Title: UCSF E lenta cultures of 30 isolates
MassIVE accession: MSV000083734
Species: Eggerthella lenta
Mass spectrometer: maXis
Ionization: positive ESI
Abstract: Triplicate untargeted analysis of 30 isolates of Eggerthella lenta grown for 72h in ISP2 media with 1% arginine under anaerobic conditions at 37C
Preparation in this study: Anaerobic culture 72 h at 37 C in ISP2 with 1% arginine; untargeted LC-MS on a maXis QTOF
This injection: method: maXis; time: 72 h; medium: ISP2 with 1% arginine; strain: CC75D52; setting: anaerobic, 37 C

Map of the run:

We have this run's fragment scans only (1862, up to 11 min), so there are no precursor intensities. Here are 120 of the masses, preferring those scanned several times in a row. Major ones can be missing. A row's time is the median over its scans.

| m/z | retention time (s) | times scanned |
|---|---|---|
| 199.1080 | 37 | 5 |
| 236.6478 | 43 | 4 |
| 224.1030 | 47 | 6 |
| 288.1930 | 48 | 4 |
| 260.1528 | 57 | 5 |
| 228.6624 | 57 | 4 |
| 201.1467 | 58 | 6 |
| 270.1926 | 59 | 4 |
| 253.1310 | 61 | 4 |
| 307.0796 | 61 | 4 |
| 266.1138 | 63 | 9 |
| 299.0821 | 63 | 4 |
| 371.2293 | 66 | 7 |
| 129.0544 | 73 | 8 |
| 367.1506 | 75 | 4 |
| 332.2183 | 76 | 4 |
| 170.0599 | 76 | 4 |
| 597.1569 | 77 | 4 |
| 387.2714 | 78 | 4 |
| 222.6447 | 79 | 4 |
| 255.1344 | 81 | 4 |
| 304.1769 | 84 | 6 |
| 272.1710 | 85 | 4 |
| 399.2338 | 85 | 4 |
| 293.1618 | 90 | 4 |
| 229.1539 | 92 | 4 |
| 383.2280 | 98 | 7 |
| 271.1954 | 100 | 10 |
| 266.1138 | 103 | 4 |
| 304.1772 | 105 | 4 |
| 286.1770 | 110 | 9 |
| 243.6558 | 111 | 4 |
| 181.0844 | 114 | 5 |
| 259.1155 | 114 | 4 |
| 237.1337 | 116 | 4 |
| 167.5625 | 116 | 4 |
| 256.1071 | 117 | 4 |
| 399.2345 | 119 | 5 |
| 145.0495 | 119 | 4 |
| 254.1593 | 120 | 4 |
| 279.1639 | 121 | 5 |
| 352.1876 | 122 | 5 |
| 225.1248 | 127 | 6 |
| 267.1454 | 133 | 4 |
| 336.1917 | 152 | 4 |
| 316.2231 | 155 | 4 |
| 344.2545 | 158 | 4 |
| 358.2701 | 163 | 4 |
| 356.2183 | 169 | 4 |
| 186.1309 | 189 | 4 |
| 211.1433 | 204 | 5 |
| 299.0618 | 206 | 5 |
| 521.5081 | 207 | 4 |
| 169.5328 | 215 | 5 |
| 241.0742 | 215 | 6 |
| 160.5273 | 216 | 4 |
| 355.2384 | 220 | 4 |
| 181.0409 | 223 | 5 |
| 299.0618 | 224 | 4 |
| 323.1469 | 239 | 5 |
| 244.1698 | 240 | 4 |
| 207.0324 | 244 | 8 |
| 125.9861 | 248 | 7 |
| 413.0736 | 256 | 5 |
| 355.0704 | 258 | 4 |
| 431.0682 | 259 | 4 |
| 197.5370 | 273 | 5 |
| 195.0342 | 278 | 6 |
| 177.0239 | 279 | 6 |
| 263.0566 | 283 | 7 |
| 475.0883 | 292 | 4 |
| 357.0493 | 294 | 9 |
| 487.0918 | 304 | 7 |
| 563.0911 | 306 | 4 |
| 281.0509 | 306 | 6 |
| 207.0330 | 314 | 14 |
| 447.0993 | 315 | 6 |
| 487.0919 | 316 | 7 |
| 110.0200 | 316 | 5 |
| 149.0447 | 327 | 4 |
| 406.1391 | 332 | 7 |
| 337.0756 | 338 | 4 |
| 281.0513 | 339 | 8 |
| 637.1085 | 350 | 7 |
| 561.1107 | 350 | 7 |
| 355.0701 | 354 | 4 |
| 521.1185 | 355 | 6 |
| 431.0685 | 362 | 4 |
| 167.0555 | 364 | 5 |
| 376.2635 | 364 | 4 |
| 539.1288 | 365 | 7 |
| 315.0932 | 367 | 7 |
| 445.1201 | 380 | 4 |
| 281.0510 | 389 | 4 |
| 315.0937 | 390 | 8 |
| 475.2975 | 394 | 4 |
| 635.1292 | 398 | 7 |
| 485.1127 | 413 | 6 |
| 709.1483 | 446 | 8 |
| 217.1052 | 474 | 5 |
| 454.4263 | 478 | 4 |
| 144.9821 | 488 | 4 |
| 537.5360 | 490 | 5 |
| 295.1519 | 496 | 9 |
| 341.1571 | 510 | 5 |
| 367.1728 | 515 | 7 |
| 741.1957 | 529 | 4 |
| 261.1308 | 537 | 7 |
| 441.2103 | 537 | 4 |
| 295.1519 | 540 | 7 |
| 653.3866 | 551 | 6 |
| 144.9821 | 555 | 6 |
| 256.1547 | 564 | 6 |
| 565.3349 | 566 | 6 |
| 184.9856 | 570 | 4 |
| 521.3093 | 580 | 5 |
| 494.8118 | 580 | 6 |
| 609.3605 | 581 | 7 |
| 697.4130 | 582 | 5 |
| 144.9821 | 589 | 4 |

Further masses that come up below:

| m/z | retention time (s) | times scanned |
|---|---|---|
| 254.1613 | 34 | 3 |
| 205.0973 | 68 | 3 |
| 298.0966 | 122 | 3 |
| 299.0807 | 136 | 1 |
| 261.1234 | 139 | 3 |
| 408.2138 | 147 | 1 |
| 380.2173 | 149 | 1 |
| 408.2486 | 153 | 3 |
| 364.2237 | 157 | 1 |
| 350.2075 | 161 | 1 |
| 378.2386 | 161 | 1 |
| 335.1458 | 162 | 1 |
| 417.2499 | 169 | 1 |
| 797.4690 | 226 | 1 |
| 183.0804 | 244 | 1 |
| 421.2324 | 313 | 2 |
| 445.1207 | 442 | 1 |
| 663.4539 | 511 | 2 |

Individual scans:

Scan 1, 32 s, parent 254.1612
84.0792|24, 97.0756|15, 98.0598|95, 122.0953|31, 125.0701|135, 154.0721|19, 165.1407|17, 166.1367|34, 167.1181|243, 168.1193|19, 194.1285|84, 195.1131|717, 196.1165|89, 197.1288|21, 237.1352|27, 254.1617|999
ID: [M+H]+ of C11H19N5O2; a weak lead is Verpacamide A, NC(N)=NCCCC1NC(=O)C2CCCN2C1=O or something close to it. (p = 0.67)

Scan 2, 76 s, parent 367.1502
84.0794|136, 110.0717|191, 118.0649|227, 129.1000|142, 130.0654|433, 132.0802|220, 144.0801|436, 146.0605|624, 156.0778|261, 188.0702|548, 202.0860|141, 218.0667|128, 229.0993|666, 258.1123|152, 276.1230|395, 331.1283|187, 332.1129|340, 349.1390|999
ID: Mass differences fit H2O to 349.1390, H2O + NH3 to 332.1129, 2 H2O to 331.1283. [M+H]+ of C17H22N2O7; probably 1-beta-D-Glucopyranosyl-L-tryptophan, NC(Cc1cn(C2OC(CO)C(O)C(O)C2O)c2ccccc12)C(=O)O or a near isomer. (p = 0.83)

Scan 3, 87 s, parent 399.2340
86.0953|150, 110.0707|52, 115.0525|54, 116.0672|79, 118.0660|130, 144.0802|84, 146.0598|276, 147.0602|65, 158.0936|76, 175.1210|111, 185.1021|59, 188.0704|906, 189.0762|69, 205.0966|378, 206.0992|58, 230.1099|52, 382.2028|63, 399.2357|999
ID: [M+H]+ of C17H30N6O5; a weak lead is Pyroglutamylisoleucylarginine, CCC(C)C(NC(=O)C1CCC(=O)N1)C(=O)NC(CCCN=C(N)N)C(=O)O or something close to it. (p = 0.65)

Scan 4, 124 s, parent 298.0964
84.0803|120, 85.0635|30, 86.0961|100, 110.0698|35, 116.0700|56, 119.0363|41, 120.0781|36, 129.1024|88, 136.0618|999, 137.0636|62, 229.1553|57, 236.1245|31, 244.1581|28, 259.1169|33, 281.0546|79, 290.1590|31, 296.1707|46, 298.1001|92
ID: [M+H]+ of C11H15N5O3S; a weak lead is 5'-methylthioadenosine, CSCC1OC(n2cnc3c(N)ncnc32)C(O)C1O or something close to it. (p = 0.55). Likely class: 5'-deoxyribonucleosides.
Chance of each structure for C11H15N5O3S [M+H]+:
  5'-methylthioadenosine, CSCC1OC(n2cnc3c(N)ncnc32)C(O)C1O, p=25%
  CSC1C(O)C(CO)OC1n1cnc2c(N)ncnc21, p=5%
  something else, p=70%

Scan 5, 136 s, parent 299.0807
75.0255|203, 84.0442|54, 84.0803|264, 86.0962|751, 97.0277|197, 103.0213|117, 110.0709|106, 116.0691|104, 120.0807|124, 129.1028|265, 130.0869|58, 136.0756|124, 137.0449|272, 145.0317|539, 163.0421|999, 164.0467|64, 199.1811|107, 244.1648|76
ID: [M+H]+ of C11H14N4O4S, probably 5'-Methylthioinosine, CSCC1OC(n2cnc3c(=O)[nH]cnc32)C(O)C1O. (p = 0.75).
Chance of each structure for C11H14N4O4S [M+H]+:
  5'-Methylthioinosine, CSCC1OC(n2cnc3c(=O)[nH]cnc32)C(O)C1O, p=75%
  something else, p=25%

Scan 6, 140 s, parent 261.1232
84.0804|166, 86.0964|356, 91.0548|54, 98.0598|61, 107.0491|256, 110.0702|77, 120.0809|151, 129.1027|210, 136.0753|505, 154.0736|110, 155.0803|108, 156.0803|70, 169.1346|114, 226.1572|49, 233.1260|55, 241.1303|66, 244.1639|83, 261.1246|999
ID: [M+H]+ of C14H16N2O3; a weak lead is cyclo(tyrosyl-prolyl), O=C1NC(Cc2ccc(O)cc2)C(=O)N2CCCC12 or something close to it. (p = 0.67) Likely class: Carboxylic acids and derivatives.

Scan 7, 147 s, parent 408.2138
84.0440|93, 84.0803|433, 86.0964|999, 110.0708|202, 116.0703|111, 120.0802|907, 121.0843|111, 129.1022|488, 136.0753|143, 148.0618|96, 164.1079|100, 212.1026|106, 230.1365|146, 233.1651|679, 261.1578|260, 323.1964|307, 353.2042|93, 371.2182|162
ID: [M+H]+ of C20H29N3O6; a weak lead is Leu-Phe-Glu, CC(C)CC(N)C(=O)NC(Cc1ccccc1)C(=O)NC(CCC(=O)O)C(=O)O or something close to it. (p = 0.52) Likely class: Polypeptides.

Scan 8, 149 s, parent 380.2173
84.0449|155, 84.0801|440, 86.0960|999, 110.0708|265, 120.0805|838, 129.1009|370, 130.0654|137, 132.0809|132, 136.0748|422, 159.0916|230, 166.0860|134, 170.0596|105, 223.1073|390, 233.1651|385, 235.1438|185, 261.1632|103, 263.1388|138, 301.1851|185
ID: [M+H]+ of C19H29N3O5; a weak lead is Leu-Phe-Thr, CC(C)CC(N)C(=O)NC(Cc1ccccc1)C(=O)NC(C(=O)O)C(C)O or something close to it. (p = 0.52).
Chance of each structure for C19H29N3O5 [M+H]+:
  Leu-Phe-Thr, CC(C)CC(N)C(=O)NC(Cc1ccccc1)C(=O)NC(C(=O)O)C(C)O, p=10%
  something else, p=90%

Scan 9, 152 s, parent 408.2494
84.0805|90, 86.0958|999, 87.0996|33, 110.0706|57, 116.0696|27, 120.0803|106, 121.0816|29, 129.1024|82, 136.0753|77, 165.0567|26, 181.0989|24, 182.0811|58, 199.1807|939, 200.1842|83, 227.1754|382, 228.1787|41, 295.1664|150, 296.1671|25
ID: [M+H]+ of C21H33N3O5; probably Leu-Leu-Tyr, CC(C)CC(N)C(=O)NC(CC(C)C)C(=O)NC(Cc1ccc(O)cc1)C(=O)O or a near isomer. (p = 0.88).
Chance of each structure for C21H33N3O5 [M+H]+:
  Leu-Leu-Tyr, CC(C)CC(N)C(=O)NC(CC(C)C)C(=O)NC(Cc1ccc(O)cc1)C(=O)O, p=7%
  Leu-Ile-Tyr, CCC(C)C(NC(=O)C(N)CC(C)C)C(=O)NC(Cc1ccc(O)cc1)C(=O)O, p=5%
  Ile-Leu-Tyr, CCC(C)C(N)C(=O)NC(CC(C)C)C(=O)NC(Cc1ccc(O)cc1)C(=O)O, p=3%
  something else, p=85%

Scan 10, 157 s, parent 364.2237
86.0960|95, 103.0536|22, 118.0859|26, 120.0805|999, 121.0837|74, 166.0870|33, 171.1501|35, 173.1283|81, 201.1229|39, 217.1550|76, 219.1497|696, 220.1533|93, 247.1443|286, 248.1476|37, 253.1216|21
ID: [M+H]+ of C19H29N3O4; a weak lead is Val-Phe-Val, CC(C)C(N)C(=O)NC(Cc1ccccc1)C(=O)NC(C(=O)O)C(C)C or something close to it. (p = 0.52) Likely class: Polypeptides.

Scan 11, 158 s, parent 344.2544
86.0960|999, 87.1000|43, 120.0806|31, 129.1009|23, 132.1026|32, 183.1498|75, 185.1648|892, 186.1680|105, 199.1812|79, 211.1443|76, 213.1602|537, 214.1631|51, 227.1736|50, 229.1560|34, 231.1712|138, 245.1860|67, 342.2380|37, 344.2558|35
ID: [M+H]+ of C17H33N3O4; a weak lead is Val-Leu-Ile, CCC(C)C(NC(=O)C(CC(C)C)NC(=O)C(N)C(C)C)C(=O)O or something close to it. (p = 0.51)

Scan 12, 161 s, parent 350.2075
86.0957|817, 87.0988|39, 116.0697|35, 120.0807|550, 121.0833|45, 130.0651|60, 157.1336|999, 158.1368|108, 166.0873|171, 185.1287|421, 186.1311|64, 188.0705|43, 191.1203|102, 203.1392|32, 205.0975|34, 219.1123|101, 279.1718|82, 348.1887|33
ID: [M+H]+ of C18H27N3O4; a weak lead is Ala-Leu-Phe, CC(C)CC(NC(=O)C(C)N)C(=O)NC(Cc1ccccc1)C(=O)O or something close to it. (p = 0.53).
Chance of each structure for C18H27N3O4 [M+H]+:
  Ala-Leu-Phe, CC(C)CC(NC(=O)C(C)N)C(=O)NC(Cc1ccccc1)C(=O)O, p=40%
  Ala-Ile-Phe, CCC(C)C(NC(=O)C(C)N)C(=O)NC(Cc1ccccc1)C(=O)O, p=4%
  Ala-Phe-Leu, CC(C)CC(NC(=O)C(Cc1ccccc1)NC(=O)C(C)N)C(=O)O, p=3%
  something else, p=53%

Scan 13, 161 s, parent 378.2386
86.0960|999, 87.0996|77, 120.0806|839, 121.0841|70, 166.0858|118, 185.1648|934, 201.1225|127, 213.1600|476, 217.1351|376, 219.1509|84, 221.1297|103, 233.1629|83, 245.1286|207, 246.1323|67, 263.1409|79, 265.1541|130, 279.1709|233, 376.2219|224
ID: [M+H]+ of C20H31N3O4; a weak lead is Val-Leu-Phe, CC(C)CC(NC(=O)C(N)C(C)C)C(=O)NC(Cc1ccccc1)C(=O)O or something close to it. (p = 0.51)

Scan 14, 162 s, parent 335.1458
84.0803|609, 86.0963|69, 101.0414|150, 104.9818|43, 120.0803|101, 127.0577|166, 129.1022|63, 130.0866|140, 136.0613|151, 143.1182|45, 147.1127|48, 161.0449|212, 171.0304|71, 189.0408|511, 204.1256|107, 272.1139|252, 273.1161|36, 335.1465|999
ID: [M+H]+ of C14H26N2O3S2; best candidate, uncertain: Lipoyllysine, NC(CCCCNC(=O)CCCCC1CCSS1)C(=O)O. (p = 0.57). Likely class: Dithiolanes.
Chance of each structure for C14H26N2O3S2 [M+H]+:
  Lipoyllysine, NC(CCCCNC(=O)CCCCC1CCSS1)C(=O)O, p=57%
  something else, p=43%

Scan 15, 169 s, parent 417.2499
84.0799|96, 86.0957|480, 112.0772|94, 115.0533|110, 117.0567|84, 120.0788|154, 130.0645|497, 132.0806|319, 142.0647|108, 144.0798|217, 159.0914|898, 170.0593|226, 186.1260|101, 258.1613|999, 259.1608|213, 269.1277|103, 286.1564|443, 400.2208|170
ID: [M+H]+ of C22H32N4O4; a weak lead is CCC(C)C(NC(=O)C(NC(=O)C(N)Cc1c[nH]c2ccccc12)C(C)C)C(=O)O or something close to it. (p = 0.52).
Chance of each structure for C22H32N4O4 [M+H]+:
  CCC(C)C(NC(=O)C(NC(=O)C(N)Cc1c[nH]c2ccccc12)C(C)C)C(=O)O, p=37%
  CC(C)CC(NC(=O)C(NC(=O)C(N)Cc1c[nH]c2ccccc12)C(C)C)C(=O)O, p=17%
  something else, p=46%

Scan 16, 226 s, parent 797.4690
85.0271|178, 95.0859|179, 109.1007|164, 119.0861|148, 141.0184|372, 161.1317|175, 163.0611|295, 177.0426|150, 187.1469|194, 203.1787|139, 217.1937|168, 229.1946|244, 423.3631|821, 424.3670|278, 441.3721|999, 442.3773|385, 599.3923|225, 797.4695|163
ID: [M+H]+ of C42H68O14; a weak lead is Soyasaponin III, CC1(C)CC(O)C2(C)CCC3(C)C(=CCC4C5(C)CCC(OC6OC(C(=O)O)C(O)C(O)C6OC6OC(CO)C(O)C(O)C6O)C(C)(CO)C5CCC43C)C2C1 or something close to it. (p = 0.66)

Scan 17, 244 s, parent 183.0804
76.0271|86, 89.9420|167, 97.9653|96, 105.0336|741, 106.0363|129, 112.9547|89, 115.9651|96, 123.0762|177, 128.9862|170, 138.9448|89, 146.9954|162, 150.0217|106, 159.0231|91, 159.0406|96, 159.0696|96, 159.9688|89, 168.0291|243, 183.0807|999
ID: Mass differences fit C6H6 to 105.0336. [M+H]+ of C13H10O; best candidate, uncertain: Benzophenone, O=C(c1ccccc1)c1ccccc1.

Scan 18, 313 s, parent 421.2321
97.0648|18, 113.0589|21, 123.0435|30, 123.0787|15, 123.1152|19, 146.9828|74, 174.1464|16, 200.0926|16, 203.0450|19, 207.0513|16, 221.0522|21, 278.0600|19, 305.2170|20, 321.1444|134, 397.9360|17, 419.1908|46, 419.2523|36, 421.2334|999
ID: [M+Na]+ of C18H39O7P; best candidate, uncertain: Tri(butoxyethyl)phosphate, CCCCOCCOP(=O)(OCCOCCCC)OCCOCCCC. (p = 0.61).
Chance of each structure for C18H39O7P [M+Na]+:
  Tri(butoxyethyl)phosphate, CCCCOCCOP(=O)(OCCOCCCC)OCCOCCCC, p=67%
  something else, p=33%

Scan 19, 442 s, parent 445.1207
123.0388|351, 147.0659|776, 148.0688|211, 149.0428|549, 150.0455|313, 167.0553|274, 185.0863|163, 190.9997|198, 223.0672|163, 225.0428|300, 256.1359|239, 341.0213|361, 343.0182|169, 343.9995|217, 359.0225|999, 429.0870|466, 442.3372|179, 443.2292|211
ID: [M+K]+ of C20H26N2O5S; a weak lead is alacepril, CC(=O)SCC(C)C(=O)N1CCCC1C(=O)NC(Cc1ccccc1)C(=O)O or something close to it. A better scan would help confirm this. (p = 0.56)

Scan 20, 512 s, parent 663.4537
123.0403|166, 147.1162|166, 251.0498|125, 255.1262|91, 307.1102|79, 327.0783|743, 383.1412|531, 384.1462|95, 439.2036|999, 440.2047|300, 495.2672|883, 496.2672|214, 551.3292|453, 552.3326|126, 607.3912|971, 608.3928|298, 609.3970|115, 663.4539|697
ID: Tentative: Tris(2,4-di-tert-butylphenyl)phosphate (C42H63O4P, [M+H]+), CC(C)(C)c1ccc(OP(=O)(Oc2ccc(C(C)(C)C)cc2C(C)(C)C)Oc2ccc(C(C)(C)C)cc2C(C)(C)C)c(C(C)(C)C)c1, or a close isomer.

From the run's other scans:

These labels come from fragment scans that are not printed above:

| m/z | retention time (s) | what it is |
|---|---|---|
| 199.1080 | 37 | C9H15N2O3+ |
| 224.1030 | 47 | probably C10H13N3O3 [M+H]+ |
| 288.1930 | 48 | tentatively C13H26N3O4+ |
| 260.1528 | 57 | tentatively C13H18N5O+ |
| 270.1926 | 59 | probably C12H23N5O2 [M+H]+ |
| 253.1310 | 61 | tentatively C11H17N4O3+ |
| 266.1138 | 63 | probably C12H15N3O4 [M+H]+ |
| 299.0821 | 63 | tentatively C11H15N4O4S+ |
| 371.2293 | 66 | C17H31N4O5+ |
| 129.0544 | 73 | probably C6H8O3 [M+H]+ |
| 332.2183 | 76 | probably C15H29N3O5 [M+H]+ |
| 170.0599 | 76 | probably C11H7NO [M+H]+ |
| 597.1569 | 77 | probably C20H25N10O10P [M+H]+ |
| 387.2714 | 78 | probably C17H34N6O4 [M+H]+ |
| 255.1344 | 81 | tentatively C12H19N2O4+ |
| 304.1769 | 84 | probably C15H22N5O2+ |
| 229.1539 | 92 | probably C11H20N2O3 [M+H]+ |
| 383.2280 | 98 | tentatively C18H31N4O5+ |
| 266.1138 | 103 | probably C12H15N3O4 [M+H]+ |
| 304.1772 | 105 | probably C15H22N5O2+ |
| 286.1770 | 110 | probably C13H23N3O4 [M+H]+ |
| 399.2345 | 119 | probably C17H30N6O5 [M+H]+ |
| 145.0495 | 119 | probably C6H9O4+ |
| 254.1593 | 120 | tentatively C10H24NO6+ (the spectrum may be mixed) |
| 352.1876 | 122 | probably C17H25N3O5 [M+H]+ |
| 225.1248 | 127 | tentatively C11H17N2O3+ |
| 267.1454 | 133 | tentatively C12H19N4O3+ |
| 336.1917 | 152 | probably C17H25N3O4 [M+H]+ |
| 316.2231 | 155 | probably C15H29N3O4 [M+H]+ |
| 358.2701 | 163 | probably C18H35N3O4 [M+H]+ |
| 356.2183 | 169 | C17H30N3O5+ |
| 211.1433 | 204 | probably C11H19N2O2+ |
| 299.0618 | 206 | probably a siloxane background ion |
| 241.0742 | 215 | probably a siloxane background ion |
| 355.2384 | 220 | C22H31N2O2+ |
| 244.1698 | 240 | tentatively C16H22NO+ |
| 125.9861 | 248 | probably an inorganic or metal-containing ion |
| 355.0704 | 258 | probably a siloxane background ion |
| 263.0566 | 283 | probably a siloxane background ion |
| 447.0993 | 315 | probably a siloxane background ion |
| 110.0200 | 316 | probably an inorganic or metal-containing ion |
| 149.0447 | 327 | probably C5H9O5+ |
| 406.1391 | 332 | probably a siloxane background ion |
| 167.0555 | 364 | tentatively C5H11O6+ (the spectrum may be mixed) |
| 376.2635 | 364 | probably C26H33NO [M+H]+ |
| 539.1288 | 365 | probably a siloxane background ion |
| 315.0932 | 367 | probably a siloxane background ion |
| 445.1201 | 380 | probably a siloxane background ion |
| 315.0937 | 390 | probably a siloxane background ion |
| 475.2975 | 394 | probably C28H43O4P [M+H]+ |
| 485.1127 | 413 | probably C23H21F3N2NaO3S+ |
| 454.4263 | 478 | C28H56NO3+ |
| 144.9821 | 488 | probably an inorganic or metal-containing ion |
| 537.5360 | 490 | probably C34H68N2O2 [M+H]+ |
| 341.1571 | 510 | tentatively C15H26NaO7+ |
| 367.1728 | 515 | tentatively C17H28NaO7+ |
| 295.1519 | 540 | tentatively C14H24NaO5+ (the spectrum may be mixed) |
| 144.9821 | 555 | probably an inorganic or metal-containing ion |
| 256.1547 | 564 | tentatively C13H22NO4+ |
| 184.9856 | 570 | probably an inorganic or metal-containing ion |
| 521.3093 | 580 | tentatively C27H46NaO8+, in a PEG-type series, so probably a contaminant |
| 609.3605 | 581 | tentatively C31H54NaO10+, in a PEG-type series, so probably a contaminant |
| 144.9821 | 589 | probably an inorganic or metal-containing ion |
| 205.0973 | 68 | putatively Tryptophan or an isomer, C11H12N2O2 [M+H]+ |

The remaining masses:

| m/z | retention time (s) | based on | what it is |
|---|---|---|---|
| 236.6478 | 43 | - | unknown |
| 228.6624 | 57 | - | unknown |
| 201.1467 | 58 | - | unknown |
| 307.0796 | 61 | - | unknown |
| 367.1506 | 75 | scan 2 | likely 1-beta-D-Glucopyranosyl-L-tryptophan or an isomer, C17H22N2O7 [M+H]+ |
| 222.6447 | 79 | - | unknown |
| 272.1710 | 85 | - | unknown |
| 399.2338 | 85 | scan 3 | tentatively Pyroglutamylisoleucylarginine or an isomer, C17H30N6O5 [M+H]+ |
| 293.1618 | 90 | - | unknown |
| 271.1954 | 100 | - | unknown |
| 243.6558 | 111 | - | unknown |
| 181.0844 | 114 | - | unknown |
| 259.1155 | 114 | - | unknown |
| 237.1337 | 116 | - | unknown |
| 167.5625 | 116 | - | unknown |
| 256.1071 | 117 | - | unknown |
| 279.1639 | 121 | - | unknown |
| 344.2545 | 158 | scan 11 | tentatively Val-Leu-Ile or an isomer, C17H33N3O4 [M+H]+ |
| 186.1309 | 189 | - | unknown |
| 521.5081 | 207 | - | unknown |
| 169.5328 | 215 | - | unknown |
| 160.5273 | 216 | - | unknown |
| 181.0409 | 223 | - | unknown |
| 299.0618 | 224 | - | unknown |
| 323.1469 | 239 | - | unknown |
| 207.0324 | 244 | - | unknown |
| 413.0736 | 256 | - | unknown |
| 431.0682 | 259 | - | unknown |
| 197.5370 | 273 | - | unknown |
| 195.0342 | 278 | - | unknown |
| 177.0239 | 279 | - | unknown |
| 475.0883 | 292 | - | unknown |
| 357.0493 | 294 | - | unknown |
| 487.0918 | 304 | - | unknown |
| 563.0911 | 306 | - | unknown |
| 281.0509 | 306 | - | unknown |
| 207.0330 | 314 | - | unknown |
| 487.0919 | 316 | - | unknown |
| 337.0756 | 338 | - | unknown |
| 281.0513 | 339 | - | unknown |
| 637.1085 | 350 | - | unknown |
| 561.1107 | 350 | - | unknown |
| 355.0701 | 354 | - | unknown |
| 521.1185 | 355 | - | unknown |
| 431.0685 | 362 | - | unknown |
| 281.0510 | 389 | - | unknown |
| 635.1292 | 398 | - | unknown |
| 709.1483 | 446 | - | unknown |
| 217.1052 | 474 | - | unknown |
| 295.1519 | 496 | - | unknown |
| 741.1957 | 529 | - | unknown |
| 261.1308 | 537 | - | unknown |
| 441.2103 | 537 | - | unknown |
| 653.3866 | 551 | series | likely a PEG-type polymer or detergent, in a series 44.026 Da apart in neutral mass |
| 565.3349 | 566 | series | likely a PEG-type polymer or detergent, in a series 44.026 Da apart in neutral mass |
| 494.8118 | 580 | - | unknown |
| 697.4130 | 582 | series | likely a PEG-type polymer or detergent, in a series 44.026 Da apart in neutral mass |
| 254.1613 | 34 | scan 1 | tentatively Verpacamide A or an isomer, C11H19N5O2 [M+H]+ |
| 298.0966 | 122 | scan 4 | tentatively 5'-methylthioadenosine or an isomer, C11H15N5O3S [M+H]+ |
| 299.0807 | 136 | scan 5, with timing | likely 5'-Methylthioinosine, C11H14N4O4S [M+H]+, though it may just be [M+K]+ of the molecule that gives 261.1234 (tentatively cyclo(tyrosyl-prolyl) or an isomer) |
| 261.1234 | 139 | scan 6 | tentatively cyclo(tyrosyl-prolyl) or an isomer, C14H16N2O3 [M+H]+ |
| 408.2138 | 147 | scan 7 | tentatively Leu-Phe-Glu or an isomer, C20H29N3O6 [M+H]+ |
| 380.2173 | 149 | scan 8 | tentatively Leu-Phe-Thr or an isomer, C19H29N3O5 [M+H]+ |
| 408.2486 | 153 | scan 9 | likely Leu-Leu-Tyr or an isomer, C21H33N3O5 [M+H]+ |
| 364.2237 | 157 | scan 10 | tentatively Val-Phe-Val or an isomer, C19H29N3O4 [M+H]+ |
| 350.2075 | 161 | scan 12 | tentatively Ala-Leu-Phe or an isomer, C18H27N3O4 [M+H]+ |
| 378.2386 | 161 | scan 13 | tentatively Val-Leu-Phe or an isomer, C20H31N3O4 [M+H]+ |
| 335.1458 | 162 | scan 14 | tentatively Lipoyllysine, C14H26N2O3S2 [M+H]+ |
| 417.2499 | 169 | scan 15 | tentatively CCC(C)C(NC(=O)C(NC(=O)C(N)Cc1c[nH]c2ccccc12)C(C)C)C(=O)O or an isomer, C22H32N4O4 [M+H]+ |
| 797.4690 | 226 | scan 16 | tentatively Soyasaponin III or an isomer, C42H68O14 [M+H]+ |
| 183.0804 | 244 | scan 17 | tentatively Benzophenone, C13H10O [M+H]+, usually a lab contaminant |
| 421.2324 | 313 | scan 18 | tentatively Tri(butoxyethyl)phosphate, C18H39O7P [M+Na]+, usually a lab contaminant |
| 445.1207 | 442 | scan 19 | tentatively alacepril or an isomer, C20H26N2O5S [M+K]+ |
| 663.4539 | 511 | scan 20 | tentatively Tris(2,4-di-tert-butylphenyl)phosphate or an isomer, C42H63O4P [M+H]+, usually a lab contaminant |

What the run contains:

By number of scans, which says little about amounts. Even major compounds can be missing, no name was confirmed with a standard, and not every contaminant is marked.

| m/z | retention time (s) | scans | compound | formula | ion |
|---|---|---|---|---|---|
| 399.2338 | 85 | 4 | tentatively Pyroglutamylisoleucylarginine or an isomer | C17H30N6O5 | [M+H]+ |
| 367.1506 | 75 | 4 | likely 1-beta-D-Glucopyranosyl-L-tryptophan or an isomer | C17H22N2O7 | [M+H]+ |
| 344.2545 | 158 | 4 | tentatively Val-Leu-Ile or an isomer | C17H33N3O4 | [M+H]+ |
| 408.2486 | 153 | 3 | likely Leu-Leu-Tyr or an isomer | C21H33N3O5 | [M+H]+ |
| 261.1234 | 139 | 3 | tentatively cyclo(tyrosyl-prolyl) or an isomer | C14H16N2O3 | [M+H]+ |
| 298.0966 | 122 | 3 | tentatively 5'-methylthioadenosine or an isomer | C11H15N5O3S | [M+H]+ |
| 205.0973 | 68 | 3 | putatively Tryptophan or an isomer | C11H12N2O2 | [M+H]+ |
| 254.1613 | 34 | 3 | tentatively Verpacamide A or an isomer | C11H19N5O2 | [M+H]+ |
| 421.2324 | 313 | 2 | tentatively Tri(butoxyethyl)phosphate, usually a lab contaminant | C18H39O7P | [M+Na]+ |
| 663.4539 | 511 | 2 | tentatively Tris(2,4-di-tert-butylphenyl)phosphate or an isomer, usually a lab contaminant | C42H63O4P | [M+H]+ |
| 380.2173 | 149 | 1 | tentatively Leu-Phe-Thr or an isomer | C19H29N3O5 | [M+H]+ |
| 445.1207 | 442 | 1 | tentatively alacepril or an isomer | C20H26N2O5S | [M+K]+ |
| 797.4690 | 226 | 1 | tentatively Soyasaponin III or an isomer | C42H68O14 | [M+H]+ |
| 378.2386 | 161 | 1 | tentatively Val-Leu-Phe or an isomer | C20H31N3O4 | [M+H]+ |
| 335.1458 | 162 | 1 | tentatively Lipoyllysine | C14H26N2O3S2 | [M+H]+ |
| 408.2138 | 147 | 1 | tentatively Leu-Phe-Glu or an isomer | C20H29N3O6 | [M+H]+ |
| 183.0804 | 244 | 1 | tentatively Benzophenone, usually a lab contaminant | C13H10O | [M+H]+ |
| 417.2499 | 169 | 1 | tentatively CCC(C)C(NC(=O)C(NC(=O)C(N)Cc1c[nH]c2ccccc12)C(C)C)C(=O)O or an isomer | C22H32N4O4 | [M+H]+ |
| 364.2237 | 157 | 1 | tentatively Val-Phe-Val or an isomer | C19H29N3O4 | [M+H]+ |
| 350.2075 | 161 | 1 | tentatively Ala-Leu-Phe or an isomer | C18H27N3O4 | [M+H]+ |